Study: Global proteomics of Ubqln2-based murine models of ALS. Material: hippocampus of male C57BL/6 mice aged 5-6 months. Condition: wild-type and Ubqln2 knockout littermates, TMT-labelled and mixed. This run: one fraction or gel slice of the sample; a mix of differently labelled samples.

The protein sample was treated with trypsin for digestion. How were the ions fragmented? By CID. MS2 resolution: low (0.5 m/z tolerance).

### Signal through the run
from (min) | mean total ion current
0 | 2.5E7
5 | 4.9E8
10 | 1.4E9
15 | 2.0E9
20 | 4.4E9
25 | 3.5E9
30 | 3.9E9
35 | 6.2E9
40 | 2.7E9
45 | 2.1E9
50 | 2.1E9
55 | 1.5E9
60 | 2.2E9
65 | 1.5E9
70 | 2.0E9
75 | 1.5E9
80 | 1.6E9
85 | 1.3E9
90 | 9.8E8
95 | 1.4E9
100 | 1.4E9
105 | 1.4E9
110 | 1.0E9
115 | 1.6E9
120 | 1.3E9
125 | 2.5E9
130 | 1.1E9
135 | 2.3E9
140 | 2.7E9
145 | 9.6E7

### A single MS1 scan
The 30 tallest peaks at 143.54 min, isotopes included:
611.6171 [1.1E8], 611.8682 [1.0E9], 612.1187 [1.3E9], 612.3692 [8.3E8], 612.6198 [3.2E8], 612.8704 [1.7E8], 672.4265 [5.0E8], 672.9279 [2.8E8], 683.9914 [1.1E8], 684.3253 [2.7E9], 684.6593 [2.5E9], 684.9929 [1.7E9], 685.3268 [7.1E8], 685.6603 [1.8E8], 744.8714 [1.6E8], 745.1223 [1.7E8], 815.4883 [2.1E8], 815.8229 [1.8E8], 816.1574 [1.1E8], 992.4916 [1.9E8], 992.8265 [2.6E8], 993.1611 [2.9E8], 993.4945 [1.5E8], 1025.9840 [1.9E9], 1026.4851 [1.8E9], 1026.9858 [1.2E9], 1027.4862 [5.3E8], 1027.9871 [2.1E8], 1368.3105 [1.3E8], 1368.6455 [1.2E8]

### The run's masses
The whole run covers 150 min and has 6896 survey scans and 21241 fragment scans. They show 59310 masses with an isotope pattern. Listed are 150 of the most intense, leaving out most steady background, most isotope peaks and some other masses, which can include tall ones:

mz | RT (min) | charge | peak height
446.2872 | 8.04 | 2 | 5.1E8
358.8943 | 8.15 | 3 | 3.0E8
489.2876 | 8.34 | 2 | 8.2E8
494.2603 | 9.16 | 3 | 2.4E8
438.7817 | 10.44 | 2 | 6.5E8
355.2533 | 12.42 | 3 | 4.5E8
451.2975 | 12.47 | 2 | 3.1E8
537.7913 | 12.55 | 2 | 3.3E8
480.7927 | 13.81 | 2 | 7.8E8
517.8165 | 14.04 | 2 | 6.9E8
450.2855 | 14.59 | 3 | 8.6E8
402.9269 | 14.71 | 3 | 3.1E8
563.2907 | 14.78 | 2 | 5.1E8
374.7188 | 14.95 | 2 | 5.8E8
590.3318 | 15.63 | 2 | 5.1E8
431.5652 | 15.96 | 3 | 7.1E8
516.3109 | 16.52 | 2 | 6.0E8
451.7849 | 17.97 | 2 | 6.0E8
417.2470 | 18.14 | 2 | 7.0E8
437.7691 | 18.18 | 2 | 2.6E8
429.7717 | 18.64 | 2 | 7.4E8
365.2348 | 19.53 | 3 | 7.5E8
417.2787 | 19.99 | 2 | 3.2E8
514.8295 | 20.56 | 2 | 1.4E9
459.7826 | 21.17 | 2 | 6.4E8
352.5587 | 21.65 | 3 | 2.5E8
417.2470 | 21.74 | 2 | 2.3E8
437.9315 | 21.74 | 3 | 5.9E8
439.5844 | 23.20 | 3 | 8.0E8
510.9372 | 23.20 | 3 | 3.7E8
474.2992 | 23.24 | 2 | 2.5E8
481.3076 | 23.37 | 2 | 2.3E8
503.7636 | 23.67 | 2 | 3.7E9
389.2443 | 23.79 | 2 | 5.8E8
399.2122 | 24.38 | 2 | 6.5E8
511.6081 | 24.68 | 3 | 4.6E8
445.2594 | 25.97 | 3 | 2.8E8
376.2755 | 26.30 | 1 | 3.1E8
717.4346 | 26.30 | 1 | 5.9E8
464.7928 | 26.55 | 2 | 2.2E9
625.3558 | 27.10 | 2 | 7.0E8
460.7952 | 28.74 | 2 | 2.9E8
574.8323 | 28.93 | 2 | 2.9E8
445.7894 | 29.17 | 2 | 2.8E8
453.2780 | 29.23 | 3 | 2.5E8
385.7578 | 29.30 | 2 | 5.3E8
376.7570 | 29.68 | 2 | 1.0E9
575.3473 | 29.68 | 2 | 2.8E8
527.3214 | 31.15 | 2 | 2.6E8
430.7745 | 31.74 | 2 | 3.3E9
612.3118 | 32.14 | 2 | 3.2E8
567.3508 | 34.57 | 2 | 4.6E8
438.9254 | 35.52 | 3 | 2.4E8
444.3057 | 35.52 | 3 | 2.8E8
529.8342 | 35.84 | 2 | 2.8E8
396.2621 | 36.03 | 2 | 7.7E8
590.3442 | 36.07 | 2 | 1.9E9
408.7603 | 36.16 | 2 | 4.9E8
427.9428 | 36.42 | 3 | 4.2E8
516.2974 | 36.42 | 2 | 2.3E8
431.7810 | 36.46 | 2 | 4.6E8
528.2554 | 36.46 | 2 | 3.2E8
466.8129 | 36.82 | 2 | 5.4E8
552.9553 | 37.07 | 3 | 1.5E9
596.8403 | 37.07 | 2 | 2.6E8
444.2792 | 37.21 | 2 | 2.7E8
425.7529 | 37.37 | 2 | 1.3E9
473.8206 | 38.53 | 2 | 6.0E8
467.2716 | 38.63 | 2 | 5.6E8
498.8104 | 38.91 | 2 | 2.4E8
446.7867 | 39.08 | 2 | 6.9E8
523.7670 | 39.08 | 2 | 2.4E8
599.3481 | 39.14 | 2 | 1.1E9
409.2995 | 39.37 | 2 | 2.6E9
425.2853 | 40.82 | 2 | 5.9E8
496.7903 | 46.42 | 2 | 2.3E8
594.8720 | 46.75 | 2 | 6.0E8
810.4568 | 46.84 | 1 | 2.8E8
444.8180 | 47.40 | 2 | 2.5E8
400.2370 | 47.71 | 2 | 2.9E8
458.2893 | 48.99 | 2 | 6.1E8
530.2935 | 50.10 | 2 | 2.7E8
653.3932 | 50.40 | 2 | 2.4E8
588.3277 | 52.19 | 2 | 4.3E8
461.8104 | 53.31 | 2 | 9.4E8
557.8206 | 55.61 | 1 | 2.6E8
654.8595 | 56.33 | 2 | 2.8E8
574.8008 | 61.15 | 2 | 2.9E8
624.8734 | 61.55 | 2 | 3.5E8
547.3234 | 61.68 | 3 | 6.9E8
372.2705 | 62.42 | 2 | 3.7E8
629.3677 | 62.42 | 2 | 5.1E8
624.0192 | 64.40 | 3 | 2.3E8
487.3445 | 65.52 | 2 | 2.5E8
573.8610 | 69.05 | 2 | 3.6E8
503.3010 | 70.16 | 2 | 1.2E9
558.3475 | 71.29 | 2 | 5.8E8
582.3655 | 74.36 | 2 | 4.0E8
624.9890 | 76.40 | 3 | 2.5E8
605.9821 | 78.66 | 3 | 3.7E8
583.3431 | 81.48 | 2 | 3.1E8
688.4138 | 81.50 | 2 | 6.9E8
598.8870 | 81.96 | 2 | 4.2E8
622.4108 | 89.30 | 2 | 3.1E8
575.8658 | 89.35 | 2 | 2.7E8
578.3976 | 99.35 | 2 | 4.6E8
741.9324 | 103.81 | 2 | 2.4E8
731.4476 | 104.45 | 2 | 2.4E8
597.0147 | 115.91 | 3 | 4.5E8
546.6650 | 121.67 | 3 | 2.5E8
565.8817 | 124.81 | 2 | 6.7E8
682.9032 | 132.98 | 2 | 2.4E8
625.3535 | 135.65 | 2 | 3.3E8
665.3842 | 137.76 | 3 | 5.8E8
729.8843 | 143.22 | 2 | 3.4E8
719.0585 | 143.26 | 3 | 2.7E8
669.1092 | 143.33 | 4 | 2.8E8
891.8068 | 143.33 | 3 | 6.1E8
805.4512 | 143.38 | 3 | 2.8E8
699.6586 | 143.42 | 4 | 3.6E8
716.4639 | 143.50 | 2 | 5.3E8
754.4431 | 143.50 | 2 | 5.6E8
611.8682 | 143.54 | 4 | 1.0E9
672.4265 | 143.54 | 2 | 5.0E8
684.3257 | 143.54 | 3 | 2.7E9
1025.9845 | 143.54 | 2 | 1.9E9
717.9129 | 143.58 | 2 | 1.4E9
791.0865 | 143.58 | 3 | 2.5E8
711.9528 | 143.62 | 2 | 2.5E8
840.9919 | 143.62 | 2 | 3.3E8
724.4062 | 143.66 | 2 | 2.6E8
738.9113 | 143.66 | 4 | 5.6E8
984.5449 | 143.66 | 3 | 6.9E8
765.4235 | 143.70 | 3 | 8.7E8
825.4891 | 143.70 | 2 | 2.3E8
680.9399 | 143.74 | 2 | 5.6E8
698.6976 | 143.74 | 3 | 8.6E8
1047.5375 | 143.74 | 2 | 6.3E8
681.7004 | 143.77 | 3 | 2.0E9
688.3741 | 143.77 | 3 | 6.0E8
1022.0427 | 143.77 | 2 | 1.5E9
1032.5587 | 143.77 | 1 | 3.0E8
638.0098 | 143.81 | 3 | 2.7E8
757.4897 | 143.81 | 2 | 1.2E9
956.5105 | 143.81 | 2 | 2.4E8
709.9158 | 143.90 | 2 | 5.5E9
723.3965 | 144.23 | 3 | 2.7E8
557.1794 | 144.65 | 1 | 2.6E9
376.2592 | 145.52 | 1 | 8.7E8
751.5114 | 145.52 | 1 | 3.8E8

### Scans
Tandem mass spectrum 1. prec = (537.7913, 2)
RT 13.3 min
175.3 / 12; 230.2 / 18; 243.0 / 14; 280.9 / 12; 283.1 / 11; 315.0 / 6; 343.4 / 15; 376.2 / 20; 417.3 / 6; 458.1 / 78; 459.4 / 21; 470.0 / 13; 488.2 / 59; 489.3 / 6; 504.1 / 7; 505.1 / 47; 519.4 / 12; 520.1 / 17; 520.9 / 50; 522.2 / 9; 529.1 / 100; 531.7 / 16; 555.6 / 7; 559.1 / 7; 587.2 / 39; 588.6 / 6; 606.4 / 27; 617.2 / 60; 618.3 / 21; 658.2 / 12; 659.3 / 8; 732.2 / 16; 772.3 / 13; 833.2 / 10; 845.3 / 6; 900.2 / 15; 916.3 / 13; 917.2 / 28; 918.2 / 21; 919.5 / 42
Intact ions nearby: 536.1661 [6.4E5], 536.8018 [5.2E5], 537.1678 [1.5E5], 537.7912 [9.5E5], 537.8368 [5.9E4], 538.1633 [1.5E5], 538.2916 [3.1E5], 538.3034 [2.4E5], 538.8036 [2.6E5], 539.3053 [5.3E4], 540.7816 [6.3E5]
Top candidate: (+229.16)-IDEANQR
Chance of being right: 99%
Peak identities: {"488.2": "y4", "617.2": "y5", "732.2": "y6", "458.1": "b2", "587.2": "b3", "658.2": "b4", "772.3": "b5", "315.0": "a1", "559.1": "a3", "529.1": "parent-H2O^2+", "489.3": "y4 M+1", "618.3": "y5 M+1"}

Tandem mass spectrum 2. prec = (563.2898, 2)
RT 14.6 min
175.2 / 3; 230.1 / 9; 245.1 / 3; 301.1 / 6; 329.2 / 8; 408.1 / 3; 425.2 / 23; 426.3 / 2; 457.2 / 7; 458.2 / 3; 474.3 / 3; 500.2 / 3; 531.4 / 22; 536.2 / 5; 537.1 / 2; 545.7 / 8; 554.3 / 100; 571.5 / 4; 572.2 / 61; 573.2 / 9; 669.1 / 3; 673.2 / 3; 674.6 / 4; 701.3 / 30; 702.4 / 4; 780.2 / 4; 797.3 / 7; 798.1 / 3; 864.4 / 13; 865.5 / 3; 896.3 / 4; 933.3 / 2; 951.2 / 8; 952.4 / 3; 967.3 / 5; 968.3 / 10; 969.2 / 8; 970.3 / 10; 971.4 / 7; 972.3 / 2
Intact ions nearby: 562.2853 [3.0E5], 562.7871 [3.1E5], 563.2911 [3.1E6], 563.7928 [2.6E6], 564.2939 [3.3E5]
Top candidate: (+229.16)-VQDEYSR
Chance of being right: 99%
Peak identities: {"425.2": "y3", "669.1": "y5", "797.3": "y6", "329.2": "b1", "457.2": "b2", "572.2": "b3", "701.3": "b4", "864.4": "b5", "951.2": "b6", "245.1": "y2-NH3", "408.1": "y3-NH3", "536.2": "y4-H2O", "780.2": "y6-NH3", "933.3": "b6-H2O", "301.1": "a1", "426.3": "y3 M+1", "458.2": "b2 M+1", "573.2": "b3 M+1", "702.4": "b4 M+1", "798.1": "y6 M+1", "865.5": "b5 M+1", "952.4": "b6 M+1"}

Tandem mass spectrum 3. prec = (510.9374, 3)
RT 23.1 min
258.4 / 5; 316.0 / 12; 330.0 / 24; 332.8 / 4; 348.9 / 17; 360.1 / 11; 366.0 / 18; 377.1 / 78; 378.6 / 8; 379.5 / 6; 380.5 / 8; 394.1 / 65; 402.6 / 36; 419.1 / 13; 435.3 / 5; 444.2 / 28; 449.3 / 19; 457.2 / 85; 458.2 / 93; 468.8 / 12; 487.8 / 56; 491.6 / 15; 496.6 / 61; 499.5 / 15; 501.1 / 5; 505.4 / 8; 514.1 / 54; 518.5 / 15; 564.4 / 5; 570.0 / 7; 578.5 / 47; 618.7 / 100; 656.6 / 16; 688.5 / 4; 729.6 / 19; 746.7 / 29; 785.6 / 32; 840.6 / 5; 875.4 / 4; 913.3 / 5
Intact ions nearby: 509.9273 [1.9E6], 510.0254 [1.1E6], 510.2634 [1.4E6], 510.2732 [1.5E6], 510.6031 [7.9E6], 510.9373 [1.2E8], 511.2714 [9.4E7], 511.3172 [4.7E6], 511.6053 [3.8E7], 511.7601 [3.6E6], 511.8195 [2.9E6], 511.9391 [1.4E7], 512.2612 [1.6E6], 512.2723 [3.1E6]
Top candidate: (+229.16)-EHC(+57.02)EQLEK(+229.16)
Chance of being right: 95%
Peak identities: {"618.7": "y3", "746.7": "y4", "518.5": "y6^2+", "496.6": "b2", "656.6": "b3", "785.6": "b4", "457.2": "b5^2+", "514.1": "b6^2+", "578.5": "b7^2+", "729.6": "y4-NH3"}

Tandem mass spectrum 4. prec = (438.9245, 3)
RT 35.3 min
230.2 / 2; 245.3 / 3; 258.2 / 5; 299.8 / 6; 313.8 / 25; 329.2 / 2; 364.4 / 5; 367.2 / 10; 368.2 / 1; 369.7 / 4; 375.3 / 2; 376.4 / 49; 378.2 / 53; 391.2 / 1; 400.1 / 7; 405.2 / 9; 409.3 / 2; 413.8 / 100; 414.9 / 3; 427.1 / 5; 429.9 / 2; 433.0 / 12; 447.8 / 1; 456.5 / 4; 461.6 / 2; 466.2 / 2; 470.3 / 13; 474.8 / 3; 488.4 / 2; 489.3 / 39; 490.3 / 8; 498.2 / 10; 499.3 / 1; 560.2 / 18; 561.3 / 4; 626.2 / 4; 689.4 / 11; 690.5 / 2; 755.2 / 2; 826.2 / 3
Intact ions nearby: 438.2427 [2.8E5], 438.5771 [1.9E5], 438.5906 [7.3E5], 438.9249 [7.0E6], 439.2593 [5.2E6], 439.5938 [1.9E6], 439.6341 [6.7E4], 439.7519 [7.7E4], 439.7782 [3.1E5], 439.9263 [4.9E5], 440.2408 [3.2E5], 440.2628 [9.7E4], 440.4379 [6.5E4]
Top candidate: (+229.16)-HMQEALK(+229.16)
Chance of being right: 99%
Peak identities: {"376.4": "y1", "489.3": "y2", "245.3": "y2^2+", "560.2": "y3", "689.4": "y4", "474.8": "y6^2+", "367.2": "b1", "498.2": "b2", "626.2": "b3", "313.8": "b3^2+", "755.2": "b4", "378.2": "b4^2+", "826.2": "b5", "413.8": "b5^2+", "400.1": "y5-H2O^2+", "405.2": "b5-NH3^2+ or b5-H2O^2+", "470.3": "b6^2+ or a2", "433.0": "parent-H2O^3+", "368.2": "b1 M+1", "490.3": "y2 M+1", "499.3": "b2 M+1", "561.3": "y3 M+1", "690.5": "y4 M+1"}

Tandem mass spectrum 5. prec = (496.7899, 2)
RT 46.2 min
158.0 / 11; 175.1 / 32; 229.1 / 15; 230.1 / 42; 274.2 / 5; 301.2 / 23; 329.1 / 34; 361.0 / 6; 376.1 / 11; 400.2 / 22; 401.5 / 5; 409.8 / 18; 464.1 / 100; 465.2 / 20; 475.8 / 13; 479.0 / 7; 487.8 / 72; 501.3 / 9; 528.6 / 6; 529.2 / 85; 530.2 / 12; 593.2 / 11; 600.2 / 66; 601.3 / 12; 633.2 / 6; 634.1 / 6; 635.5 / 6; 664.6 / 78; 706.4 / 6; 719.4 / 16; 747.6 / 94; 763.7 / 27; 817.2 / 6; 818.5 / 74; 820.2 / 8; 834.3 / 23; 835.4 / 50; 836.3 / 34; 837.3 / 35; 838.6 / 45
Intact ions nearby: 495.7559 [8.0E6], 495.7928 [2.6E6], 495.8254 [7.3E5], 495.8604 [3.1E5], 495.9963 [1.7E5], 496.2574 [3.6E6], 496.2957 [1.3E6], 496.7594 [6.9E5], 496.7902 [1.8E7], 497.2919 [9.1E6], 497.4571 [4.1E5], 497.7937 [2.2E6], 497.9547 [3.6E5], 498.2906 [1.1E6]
Top candidate: (+229.16)-VAEAFAR
Chance of being right: 99%
Peak identities: {"175.1": "y1", "464.1": "y4", "593.2": "y5", "329.1": "b1", "400.2": "b2", "529.2": "b3", "600.2": "b4", "747.6": "b5", "818.5": "b6", "158.0": "y1-NH3", "229.1": "y2-NH3", "376.1": "y3-NH3", "301.2": "a1", "501.3": "a3", "719.4": "a5", "487.8": "parent-H2O^2+", "465.2": "y4 M+1", "530.2": "b3 M+1", "601.3": "b4 M+1"}

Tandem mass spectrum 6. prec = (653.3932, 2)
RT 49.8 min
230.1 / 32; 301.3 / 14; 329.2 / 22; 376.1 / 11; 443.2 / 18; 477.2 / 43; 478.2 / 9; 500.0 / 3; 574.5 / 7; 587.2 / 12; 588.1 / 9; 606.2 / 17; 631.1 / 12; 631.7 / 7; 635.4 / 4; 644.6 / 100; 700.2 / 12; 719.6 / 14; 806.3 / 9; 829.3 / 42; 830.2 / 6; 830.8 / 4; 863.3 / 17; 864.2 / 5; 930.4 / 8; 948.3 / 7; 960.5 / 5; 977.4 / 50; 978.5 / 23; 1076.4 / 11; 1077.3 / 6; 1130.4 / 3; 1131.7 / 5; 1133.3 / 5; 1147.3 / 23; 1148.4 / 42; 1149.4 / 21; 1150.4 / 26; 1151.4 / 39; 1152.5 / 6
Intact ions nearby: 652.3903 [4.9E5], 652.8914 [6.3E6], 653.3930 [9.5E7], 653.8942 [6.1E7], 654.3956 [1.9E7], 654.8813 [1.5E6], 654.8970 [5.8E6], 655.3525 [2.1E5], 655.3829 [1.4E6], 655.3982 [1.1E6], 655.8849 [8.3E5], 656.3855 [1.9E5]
Top candidate: (+229.16)-VNGSLETK(+229.16)
Chance of being right: 99%
Peak identities: {"376.1": "y1", "477.2": "y2", "606.2": "y3", "806.3": "y5", "863.3": "y6", "977.4": "y7", "329.2": "b1", "443.2": "b2", "500.0": "b3", "587.2": "b4", "700.2": "b5", "829.3": "b6", "930.4": "b7", "960.5": "y7-NH3", "644.6": "parent-H2O^2+", "478.2": "y2 M+1", "830.2": "b6 M+1", "864.2": "y6 M+1", "978.5": "y7 M+1"}

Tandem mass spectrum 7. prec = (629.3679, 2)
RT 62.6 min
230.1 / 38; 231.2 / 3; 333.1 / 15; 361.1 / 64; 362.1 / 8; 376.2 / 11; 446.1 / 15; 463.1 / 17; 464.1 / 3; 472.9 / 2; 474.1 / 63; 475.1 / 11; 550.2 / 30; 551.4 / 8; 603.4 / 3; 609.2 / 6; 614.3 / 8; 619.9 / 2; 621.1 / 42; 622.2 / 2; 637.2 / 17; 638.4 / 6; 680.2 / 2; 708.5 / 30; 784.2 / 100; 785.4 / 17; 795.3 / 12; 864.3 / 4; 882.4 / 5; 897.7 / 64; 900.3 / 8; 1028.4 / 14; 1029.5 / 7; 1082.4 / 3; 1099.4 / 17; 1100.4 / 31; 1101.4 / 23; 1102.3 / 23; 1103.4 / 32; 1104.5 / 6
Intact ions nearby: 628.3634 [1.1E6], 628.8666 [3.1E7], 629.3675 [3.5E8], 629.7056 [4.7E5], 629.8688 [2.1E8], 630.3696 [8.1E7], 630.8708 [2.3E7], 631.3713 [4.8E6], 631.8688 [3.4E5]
Top candidate: (+229.16)-MIYASSK(+229.16)
Chance of being right: 99%
Peak identities: {"376.2": "y1", "463.1": "y2", "550.2": "y3", "621.1": "y4", "784.2": "y5", "897.7": "y6", "361.1": "b1", "474.1": "b2", "637.2": "b3", "708.5": "b4", "795.3": "b5", "882.4": "b6", "603.4": "y4-H2O", "864.3": "b6-H2O", "333.1": "a1", "609.2": "a3", "680.2": "a4", "446.1": "a2 or y2-NH3", "362.1": "b1 M+1", "464.1": "y2 M+1", "475.1": "b2 M+1", "551.4": "y3 M+1", "622.2": "y4 M+1"}

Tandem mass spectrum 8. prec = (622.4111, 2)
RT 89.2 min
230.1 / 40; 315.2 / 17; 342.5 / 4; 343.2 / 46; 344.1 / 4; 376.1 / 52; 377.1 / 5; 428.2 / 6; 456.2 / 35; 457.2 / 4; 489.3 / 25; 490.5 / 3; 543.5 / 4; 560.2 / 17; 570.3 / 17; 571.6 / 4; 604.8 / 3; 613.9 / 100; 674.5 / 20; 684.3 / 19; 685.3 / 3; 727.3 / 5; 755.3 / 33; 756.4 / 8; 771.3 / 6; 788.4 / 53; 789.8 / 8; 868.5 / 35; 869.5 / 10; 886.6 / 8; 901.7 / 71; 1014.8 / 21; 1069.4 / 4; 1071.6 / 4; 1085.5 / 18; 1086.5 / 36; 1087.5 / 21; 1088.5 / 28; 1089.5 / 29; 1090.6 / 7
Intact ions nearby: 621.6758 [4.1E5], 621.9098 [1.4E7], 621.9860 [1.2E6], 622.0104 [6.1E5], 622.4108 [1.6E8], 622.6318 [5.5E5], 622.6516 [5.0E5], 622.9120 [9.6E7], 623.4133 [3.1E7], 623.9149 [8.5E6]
Top candidate: (+229.16)-LINNAIK(+229.16)
Chance of being right: 95%
Peak identities: {"376.1": "y1", "489.3": "y2", "560.2": "y3", "674.5": "y4", "788.4": "y5", "901.7": "y6", "343.2": "b1", "456.2": "b2", "570.3": "b3", "684.3": "b4", "755.3": "b5", "868.5": "b6", "771.3": "y5-NH3", "315.2": "a1", "428.2": "a2", "727.3": "a5", "377.1": "y1 M+1", "457.2": "b2 M+1", "490.5": "y2 M+1", "685.3": "b4 M+1", "756.4": "b5 M+1", "869.5": "b6 M+1"}

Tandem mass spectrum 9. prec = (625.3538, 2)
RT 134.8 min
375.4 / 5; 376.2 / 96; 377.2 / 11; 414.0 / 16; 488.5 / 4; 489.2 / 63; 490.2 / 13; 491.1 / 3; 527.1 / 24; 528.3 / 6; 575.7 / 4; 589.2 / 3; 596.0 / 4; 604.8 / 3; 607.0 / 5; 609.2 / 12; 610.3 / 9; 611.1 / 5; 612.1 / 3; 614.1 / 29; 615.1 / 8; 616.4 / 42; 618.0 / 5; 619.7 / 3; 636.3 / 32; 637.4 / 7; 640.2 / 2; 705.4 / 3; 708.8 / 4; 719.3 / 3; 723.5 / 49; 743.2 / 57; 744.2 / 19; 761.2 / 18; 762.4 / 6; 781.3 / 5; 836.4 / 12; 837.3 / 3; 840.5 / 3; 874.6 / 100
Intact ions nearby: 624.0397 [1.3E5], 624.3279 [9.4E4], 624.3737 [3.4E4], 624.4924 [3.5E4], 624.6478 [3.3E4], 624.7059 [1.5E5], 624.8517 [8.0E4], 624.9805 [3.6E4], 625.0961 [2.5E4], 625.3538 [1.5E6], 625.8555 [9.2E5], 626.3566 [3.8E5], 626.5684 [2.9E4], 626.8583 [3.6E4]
Top candidate: (+42.01)-GDQALSFLK(+229.16)
Chance of being right: 99%
Peak identities: {"376.2": "y1", "489.2": "y2", "636.3": "y3", "723.5": "y4", "836.4": "y5", "575.7": "y8^2+", "414.0": "b4", "527.1": "b5", "614.1": "b6", "761.2": "b7", "705.4": "y4-H2O", "743.2": "b7-H2O", "616.4": "parent-H2O^2+", "377.2": "y1 M+1", "490.2": "y2 M+1", "528.3": "b5 M+1", "615.1": "b6 M+1", "637.4": "y3 M+1", "837.3": "y5 M+1"}

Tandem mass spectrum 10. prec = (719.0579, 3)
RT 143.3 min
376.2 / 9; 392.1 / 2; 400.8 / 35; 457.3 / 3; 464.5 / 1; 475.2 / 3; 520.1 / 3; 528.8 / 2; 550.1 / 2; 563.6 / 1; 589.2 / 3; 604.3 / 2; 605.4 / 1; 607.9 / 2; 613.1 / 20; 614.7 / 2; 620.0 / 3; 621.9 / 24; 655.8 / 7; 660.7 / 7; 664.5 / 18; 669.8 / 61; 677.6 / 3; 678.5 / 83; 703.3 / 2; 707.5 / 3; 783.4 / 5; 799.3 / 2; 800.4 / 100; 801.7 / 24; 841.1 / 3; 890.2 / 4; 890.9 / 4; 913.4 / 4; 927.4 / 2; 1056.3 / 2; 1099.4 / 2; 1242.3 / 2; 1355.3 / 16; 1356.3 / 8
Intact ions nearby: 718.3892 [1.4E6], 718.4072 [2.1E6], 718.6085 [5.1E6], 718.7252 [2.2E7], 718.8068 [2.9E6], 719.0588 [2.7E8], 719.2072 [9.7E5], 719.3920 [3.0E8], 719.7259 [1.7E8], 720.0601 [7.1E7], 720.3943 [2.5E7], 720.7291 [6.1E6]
Top candidate: (+229.16)-NSSYFVEWIPNNVK(+229.16)
Chance of being right: 99%
Peak identities: {"376.2": "y1", "475.2": "y2", "589.2": "y3", "703.3": "y4", "800.4": "y5", "400.8": "y5^2+", "913.4": "y6", "1099.4": "y7", "664.5": "y9^2+", "927.4": "b6", "1056.3": "b7", "528.8": "b7^2+", "621.9": "b8^2+", "678.5": "b9^2+", "841.1": "b12^2+", "890.9": "b13^2+", "783.4": "y5-NH3", "613.1": "b8-H2O^2+ or b8-NH3^2+", "669.8": "b9-H2O^2+ or b9-NH3^2+"}

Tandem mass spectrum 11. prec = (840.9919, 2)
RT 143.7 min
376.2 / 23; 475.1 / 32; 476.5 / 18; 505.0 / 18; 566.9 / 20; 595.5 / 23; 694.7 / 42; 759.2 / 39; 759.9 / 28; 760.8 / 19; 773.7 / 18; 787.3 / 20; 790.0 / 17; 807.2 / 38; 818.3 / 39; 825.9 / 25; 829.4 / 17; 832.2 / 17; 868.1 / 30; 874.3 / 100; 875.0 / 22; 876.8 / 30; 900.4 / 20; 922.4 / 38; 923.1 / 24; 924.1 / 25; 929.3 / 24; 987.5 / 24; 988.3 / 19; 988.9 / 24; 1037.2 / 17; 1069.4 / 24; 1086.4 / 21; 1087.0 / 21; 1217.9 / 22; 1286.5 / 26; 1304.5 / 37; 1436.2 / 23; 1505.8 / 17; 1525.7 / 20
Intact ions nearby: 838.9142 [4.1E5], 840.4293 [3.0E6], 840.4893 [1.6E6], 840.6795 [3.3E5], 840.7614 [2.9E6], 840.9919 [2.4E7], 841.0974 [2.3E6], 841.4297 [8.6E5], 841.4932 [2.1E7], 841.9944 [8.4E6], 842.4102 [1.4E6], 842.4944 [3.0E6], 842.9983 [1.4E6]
Top candidate: (+229.16)-FSMVIDNGIVK(+229.16)
Chance of being right: 99%
Peak identities: {"376.2": "y1", "475.1": "y2", "759.2": "y5", "874.3": "y6", "987.5": "y7", "1086.4": "y8", "1217.9": "y9", "1304.5": "y10", "595.5": "b3", "807.2": "b5", "922.4": "b6", "832.2": "parent-H2O^2+"}

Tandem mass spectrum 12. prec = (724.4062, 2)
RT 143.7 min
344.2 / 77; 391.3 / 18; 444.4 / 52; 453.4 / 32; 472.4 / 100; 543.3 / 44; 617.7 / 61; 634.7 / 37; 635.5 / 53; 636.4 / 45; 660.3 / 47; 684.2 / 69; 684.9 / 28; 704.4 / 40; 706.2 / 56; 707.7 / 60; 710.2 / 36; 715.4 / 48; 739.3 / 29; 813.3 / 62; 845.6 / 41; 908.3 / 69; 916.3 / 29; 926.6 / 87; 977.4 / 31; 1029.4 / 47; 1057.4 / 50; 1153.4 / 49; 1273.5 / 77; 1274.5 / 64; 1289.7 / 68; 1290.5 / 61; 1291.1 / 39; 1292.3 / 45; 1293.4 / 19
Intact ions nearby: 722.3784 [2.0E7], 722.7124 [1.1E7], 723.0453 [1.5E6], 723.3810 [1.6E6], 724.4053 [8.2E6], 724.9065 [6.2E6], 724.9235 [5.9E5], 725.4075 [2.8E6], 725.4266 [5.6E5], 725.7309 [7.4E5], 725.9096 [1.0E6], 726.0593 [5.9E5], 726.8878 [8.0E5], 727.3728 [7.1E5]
Top candidate: (+229.16)-IEVIEIMTDR
Chance of being right: 95%
Peak identities: {"391.3": "y3", "684.2": "b4", "813.3": "b5", "926.6": "b6", "1057.4": "b7", "1273.5": "b9", "543.3": "a3", "715.4": "parent-H2O^2+", "1274.5": "b9 M+1"}

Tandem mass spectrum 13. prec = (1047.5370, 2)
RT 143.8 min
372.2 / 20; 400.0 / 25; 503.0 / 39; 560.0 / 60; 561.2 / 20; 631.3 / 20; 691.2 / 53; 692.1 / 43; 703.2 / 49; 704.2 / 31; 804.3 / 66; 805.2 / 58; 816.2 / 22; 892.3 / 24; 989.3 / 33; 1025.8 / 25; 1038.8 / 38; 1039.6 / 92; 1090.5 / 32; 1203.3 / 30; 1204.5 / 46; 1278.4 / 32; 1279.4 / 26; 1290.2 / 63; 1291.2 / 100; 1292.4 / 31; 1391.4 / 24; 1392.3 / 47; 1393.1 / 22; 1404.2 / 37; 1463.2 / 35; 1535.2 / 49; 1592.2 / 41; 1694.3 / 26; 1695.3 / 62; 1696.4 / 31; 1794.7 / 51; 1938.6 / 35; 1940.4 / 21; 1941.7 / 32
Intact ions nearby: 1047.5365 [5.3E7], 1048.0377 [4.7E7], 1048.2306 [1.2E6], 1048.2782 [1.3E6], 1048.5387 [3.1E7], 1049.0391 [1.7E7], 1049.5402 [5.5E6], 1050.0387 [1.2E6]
Top candidate: (+229.16)-AVC(+57.02)MLSNTTAIAEAWAR
Chance of being right: 99%
Peak identities: {"503.0": "y4", "703.2": "y6", "816.2": "y7", "1203.3": "y11", "1290.2": "y12", "1694.3": "y15", "400.0": "b2", "560.0": "b3", "691.2": "b4", "804.3": "b5", "1278.4": "b10", "1391.4": "b11", "372.2": "a2", "1038.8": "parent-H2O^2+", "1279.4": "b10 M+1"}

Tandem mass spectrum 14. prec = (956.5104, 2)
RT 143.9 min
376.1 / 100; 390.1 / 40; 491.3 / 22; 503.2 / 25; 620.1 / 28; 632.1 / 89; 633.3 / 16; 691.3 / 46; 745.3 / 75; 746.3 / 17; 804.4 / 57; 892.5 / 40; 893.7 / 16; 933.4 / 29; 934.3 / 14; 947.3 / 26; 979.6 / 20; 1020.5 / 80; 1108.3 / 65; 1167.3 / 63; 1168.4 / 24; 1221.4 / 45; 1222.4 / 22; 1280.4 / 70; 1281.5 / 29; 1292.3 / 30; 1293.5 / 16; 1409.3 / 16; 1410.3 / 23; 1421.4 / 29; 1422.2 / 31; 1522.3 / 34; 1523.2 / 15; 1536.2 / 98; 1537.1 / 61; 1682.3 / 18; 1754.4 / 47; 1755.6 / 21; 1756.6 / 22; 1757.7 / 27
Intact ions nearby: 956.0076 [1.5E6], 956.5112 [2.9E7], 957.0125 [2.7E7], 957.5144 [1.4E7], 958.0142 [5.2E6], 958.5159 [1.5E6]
Top candidate: (+229.16)-C(+57.02)LELFSELAEDK(+229.16)
Chance of being right: 99%
Peak identities: {"376.1": "y1", "491.3": "y2", "620.1": "y3", "691.3": "y4", "804.4": "y5", "933.4": "y6", "1020.5": "y7", "1167.3": "y8", "1280.4": "y9", "390.1": "b1", "503.2": "b2", "632.1": "b3", "745.3": "b4", "892.5": "b5", "979.6": "b6", "1108.3": "b7", "1221.4": "b8", "1292.3": "b9", "1421.4": "b10", "947.3": "parent-H2O^2+", "746.3": "b4 M+1", "934.3": "y6 M+1", "1168.4": "y8 M+1", "1222.4": "b8 M+1", "1281.5": "y9 M+1", "1293.5": "b9 M+1", "1422.2": "b10 M+1"}

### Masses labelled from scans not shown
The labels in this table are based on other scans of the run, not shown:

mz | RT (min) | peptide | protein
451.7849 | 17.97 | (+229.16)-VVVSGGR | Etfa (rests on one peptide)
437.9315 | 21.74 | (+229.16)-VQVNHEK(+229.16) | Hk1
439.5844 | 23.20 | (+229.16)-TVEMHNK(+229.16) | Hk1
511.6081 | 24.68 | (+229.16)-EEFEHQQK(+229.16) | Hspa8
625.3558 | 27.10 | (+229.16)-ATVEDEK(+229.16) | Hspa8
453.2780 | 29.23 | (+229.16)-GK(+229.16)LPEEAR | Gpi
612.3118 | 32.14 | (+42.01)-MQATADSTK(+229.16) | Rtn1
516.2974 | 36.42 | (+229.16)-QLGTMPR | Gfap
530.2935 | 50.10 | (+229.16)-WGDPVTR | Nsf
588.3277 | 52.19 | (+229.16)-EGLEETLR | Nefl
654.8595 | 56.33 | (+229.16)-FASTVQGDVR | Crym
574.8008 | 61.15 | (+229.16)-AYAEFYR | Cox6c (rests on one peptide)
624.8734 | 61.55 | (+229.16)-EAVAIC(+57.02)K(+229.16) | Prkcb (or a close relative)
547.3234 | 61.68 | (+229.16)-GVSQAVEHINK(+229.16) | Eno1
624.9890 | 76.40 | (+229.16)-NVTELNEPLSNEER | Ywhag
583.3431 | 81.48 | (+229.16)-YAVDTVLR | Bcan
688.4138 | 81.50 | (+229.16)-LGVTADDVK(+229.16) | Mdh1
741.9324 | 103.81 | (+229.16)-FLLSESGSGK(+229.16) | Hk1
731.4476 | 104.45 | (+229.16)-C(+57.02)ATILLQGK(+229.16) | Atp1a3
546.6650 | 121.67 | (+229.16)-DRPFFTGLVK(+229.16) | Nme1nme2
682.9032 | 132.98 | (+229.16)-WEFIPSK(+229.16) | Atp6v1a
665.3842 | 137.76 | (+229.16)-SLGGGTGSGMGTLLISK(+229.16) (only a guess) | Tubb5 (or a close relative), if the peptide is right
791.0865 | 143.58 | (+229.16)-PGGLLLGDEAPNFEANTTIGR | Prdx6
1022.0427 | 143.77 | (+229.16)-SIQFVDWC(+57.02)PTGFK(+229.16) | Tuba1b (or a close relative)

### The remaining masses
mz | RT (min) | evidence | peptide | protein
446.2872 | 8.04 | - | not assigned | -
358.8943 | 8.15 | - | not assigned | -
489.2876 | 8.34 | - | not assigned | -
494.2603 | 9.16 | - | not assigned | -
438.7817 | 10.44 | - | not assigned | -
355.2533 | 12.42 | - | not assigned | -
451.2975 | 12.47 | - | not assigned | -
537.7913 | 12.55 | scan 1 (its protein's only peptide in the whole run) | (+229.16)-IDEANQR | Snap25 (rests on one peptide)
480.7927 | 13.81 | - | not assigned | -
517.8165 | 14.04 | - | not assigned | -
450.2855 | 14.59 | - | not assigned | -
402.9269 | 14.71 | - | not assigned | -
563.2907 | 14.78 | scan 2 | (+229.16)-VQDEYSR | Sv2a
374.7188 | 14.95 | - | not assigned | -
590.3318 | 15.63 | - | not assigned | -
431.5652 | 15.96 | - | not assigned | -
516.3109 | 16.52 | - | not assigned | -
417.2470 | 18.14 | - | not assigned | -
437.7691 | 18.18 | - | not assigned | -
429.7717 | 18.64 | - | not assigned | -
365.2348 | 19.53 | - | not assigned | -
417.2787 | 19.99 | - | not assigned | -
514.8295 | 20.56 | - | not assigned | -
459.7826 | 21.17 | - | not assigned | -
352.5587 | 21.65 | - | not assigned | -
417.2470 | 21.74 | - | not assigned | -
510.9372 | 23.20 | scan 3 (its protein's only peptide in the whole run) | (+229.16)-EHC(+57.02)EQLEK(+229.16) | Uqcrh (rests on one peptide)
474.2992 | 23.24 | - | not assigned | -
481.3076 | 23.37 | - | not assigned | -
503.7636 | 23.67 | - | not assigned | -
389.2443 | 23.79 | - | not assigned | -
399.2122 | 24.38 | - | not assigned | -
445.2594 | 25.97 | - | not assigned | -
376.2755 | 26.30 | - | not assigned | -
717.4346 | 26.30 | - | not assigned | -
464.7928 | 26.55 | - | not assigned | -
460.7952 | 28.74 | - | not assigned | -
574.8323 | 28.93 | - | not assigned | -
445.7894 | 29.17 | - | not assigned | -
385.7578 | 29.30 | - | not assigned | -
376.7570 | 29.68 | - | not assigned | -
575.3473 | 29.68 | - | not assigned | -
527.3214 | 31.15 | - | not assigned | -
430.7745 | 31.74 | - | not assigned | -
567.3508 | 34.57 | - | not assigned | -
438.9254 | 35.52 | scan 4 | (+229.16)-HMQEALK(+229.16) | Map1a
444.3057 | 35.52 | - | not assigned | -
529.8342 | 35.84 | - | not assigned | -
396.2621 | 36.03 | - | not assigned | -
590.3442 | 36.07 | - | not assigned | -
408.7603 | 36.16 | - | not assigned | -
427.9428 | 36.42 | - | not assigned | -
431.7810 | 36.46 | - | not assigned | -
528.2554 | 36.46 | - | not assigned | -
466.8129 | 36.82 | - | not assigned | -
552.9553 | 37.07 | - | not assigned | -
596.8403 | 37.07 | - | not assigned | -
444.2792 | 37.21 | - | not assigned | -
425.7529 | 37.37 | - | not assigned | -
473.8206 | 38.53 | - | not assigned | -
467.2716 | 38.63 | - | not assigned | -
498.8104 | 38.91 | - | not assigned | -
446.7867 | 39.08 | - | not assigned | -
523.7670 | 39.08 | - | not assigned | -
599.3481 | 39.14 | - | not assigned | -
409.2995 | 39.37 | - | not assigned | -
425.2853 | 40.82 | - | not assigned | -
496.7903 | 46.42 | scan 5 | (+229.16)-VAEAFAR | Gpd1 (or a close relative)
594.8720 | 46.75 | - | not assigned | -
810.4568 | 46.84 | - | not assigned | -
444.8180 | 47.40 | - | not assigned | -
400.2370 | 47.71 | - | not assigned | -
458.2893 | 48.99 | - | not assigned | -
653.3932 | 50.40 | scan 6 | (+229.16)-VNGSLETK(+229.16) | Vdac1
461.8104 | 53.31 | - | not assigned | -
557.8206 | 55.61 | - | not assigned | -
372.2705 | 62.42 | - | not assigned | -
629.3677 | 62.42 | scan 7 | (+229.16)-MIYASSK(+229.16) | Cfl1 (or a close relative)
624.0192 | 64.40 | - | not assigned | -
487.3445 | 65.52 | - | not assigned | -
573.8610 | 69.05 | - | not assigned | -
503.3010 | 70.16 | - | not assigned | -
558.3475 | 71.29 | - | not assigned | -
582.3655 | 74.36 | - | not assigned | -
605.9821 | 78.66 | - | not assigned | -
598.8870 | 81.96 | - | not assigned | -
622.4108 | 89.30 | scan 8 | (+229.16)-LINNAIK(+229.16) | Ap2a2 (or a close relative)
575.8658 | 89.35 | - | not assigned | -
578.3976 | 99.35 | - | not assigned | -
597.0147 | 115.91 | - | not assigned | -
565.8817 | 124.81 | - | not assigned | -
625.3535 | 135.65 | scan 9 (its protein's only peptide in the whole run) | (+42.01)-GDQALSFLK(+229.16) | Slc25a4 (rests on one peptide)
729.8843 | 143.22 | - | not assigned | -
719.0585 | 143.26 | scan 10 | (+229.16)-NSSYFVEWIPNNVK(+229.16) | Tubb5 (or a close relative)
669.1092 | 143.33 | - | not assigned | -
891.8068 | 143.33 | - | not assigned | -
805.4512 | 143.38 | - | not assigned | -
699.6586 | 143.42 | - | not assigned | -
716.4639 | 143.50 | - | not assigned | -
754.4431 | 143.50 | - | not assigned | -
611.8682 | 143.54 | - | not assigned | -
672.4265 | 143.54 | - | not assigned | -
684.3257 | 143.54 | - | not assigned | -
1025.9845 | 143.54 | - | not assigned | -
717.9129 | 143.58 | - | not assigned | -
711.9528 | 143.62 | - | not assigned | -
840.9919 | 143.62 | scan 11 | (+229.16)-FSMVIDNGIVK(+229.16) | Prdx5
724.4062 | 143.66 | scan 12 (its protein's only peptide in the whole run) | (+229.16)-IEVIEIMTDR | Hnrnpa1 (or a close relative) (rests on one peptide)
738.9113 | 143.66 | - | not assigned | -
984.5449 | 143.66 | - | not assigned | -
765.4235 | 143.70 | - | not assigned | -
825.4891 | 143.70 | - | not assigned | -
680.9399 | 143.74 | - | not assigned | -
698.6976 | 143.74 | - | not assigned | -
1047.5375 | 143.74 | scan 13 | (+229.16)-AVC(+57.02)MLSNTTAIAEAWAR | Tuba1b (or a close relative)
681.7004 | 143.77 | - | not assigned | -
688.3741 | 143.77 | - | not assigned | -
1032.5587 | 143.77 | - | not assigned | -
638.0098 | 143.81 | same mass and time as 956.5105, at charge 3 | (+229.16)-C(+57.02)LELFSELAEDK(+229.16) | Hsp90ab1
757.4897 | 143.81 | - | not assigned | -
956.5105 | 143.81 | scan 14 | (+229.16)-C(+57.02)LELFSELAEDK(+229.16) | Hsp90ab1
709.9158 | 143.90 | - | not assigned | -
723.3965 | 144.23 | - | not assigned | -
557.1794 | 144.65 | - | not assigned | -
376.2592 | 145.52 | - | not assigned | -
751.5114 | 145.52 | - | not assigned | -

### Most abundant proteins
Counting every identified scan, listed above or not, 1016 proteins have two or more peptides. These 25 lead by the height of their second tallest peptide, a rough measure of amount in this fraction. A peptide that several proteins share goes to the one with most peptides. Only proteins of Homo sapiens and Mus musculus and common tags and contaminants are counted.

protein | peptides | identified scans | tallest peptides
Tubulin alpha-1B chain (Tuba1b, P05213) (or a close relative) | 8 | 49 | 1.7E9 1.5E9 6.3E8
Hexokinase-1 (Hk1, P17710) | 9 | 13 | 8.0E8 5.9E8 2.4E8
Tubulin beta-5 chain (Tubb5, P99024) (or a close relative) | 7 | 35 | 1.3E9 5.8E8 2.7E8
Heat shock cognate 71 kDa protein (Hspa8, P63017) | 6 | 11 | 7.0E8 4.6E8 1.7E7
14-3-3 protein gamma (Ywhag, P61982) | 5 | 12 | 3.4E8 2.5E8 4.4E6
Sodium/potassium-transporting ATPase subunit alpha-3 (Atp1a3, Q6PIC6) | 14 | 19 | 2.4E8 2.1E8 1.4E7
Peroxiredoxin-6 (Prdx6, O08709) | 3 | 6 | 2.5E8 2.1E8 3.4E5
Sodium/potassium-transporting ATPase subunit alpha-1 (Atp1a1, Q8VDN2) | 4 | 6 | 2.0E8 1.9E8 6.2E5
Alpha-soluble NSF attachment protein (Napa, Q9DB05) | 4 | 5 | 1.9E8 1.7E8 5.7E6
ATP synthase F(1) complex subunit alpha, mitochondrial (Atp5f1a, Q03265) | 5 | 10 | 1.9E8 1.5E8 4.7E7
Peroxiredoxin-5, mitochondrial (Prdx5, P99029) | 2 | 7 | 3.3E8 1.5E8
Parkinson disease protein 7 homolog (Park7, Q99LX0) | 2 | 4 | 1.4E8 1.3E8
Glial fibrillary acidic protein (Gfap, P03995) | 2 | 3 | 2.3E8 1.3E8
Spectrin beta chain, non-erythrocytic 1 (Sptbn1, Q62261) | 15 | 19 | 2.1E8 1.1E8 1.1E8
Microtubule-associated protein 1B (Map1b, P14873) | 10 | 16 | 1.5E8 1.1E8 8.8E7
Sarcoplasmic/endoplasmic reticulum calcium ATPase 2 (Atp2a2, O55143) | 5 | 14 | 2.0E8 1.1E8 3.6E7
Actin, cytoplasmic 2 (Actg1, P63260) (or a close relative) | 8 | 26 | 8.9E8 9.1E7 2.7E7
Spectrin alpha chain, non-erythrocytic 1 (Sptan1, P16546) | 14 | 23 | 1.1E8 9.0E7 8.1E7
Transitional endoplasmic reticulum ATPase (Vcp, Q01853) | 5 | 9 | 1.2E8 8.9E7 2.0E7
Glucose-6-phosphate isomerase (Gpi, P06745) | 5 | 7 | 2.5E8 8.5E7 2.0E7
Peroxiredoxin-1 (Prdx1, P35700) | 2 | 4 | 1.1E8 8.3E7
Contactin-1 (Cntn1, P12960) | 5 | 8 | 2.3E8 7.8E7 2.3E7
Aspartate aminotransferase, cytoplasmic (Got1, P05201) | 4 | 6 | 1.1E8 7.8E7 6.9E6
Heat shock protein HSP 90-beta (Hsp90ab1, P11499) | 4 | 5 | 2.4E8 6.0E7 1.4E7
Spectrin beta chain (Sptbn2, Q68FG2) | 9 | 24 | 1.2E8 5.5E7 3.7E7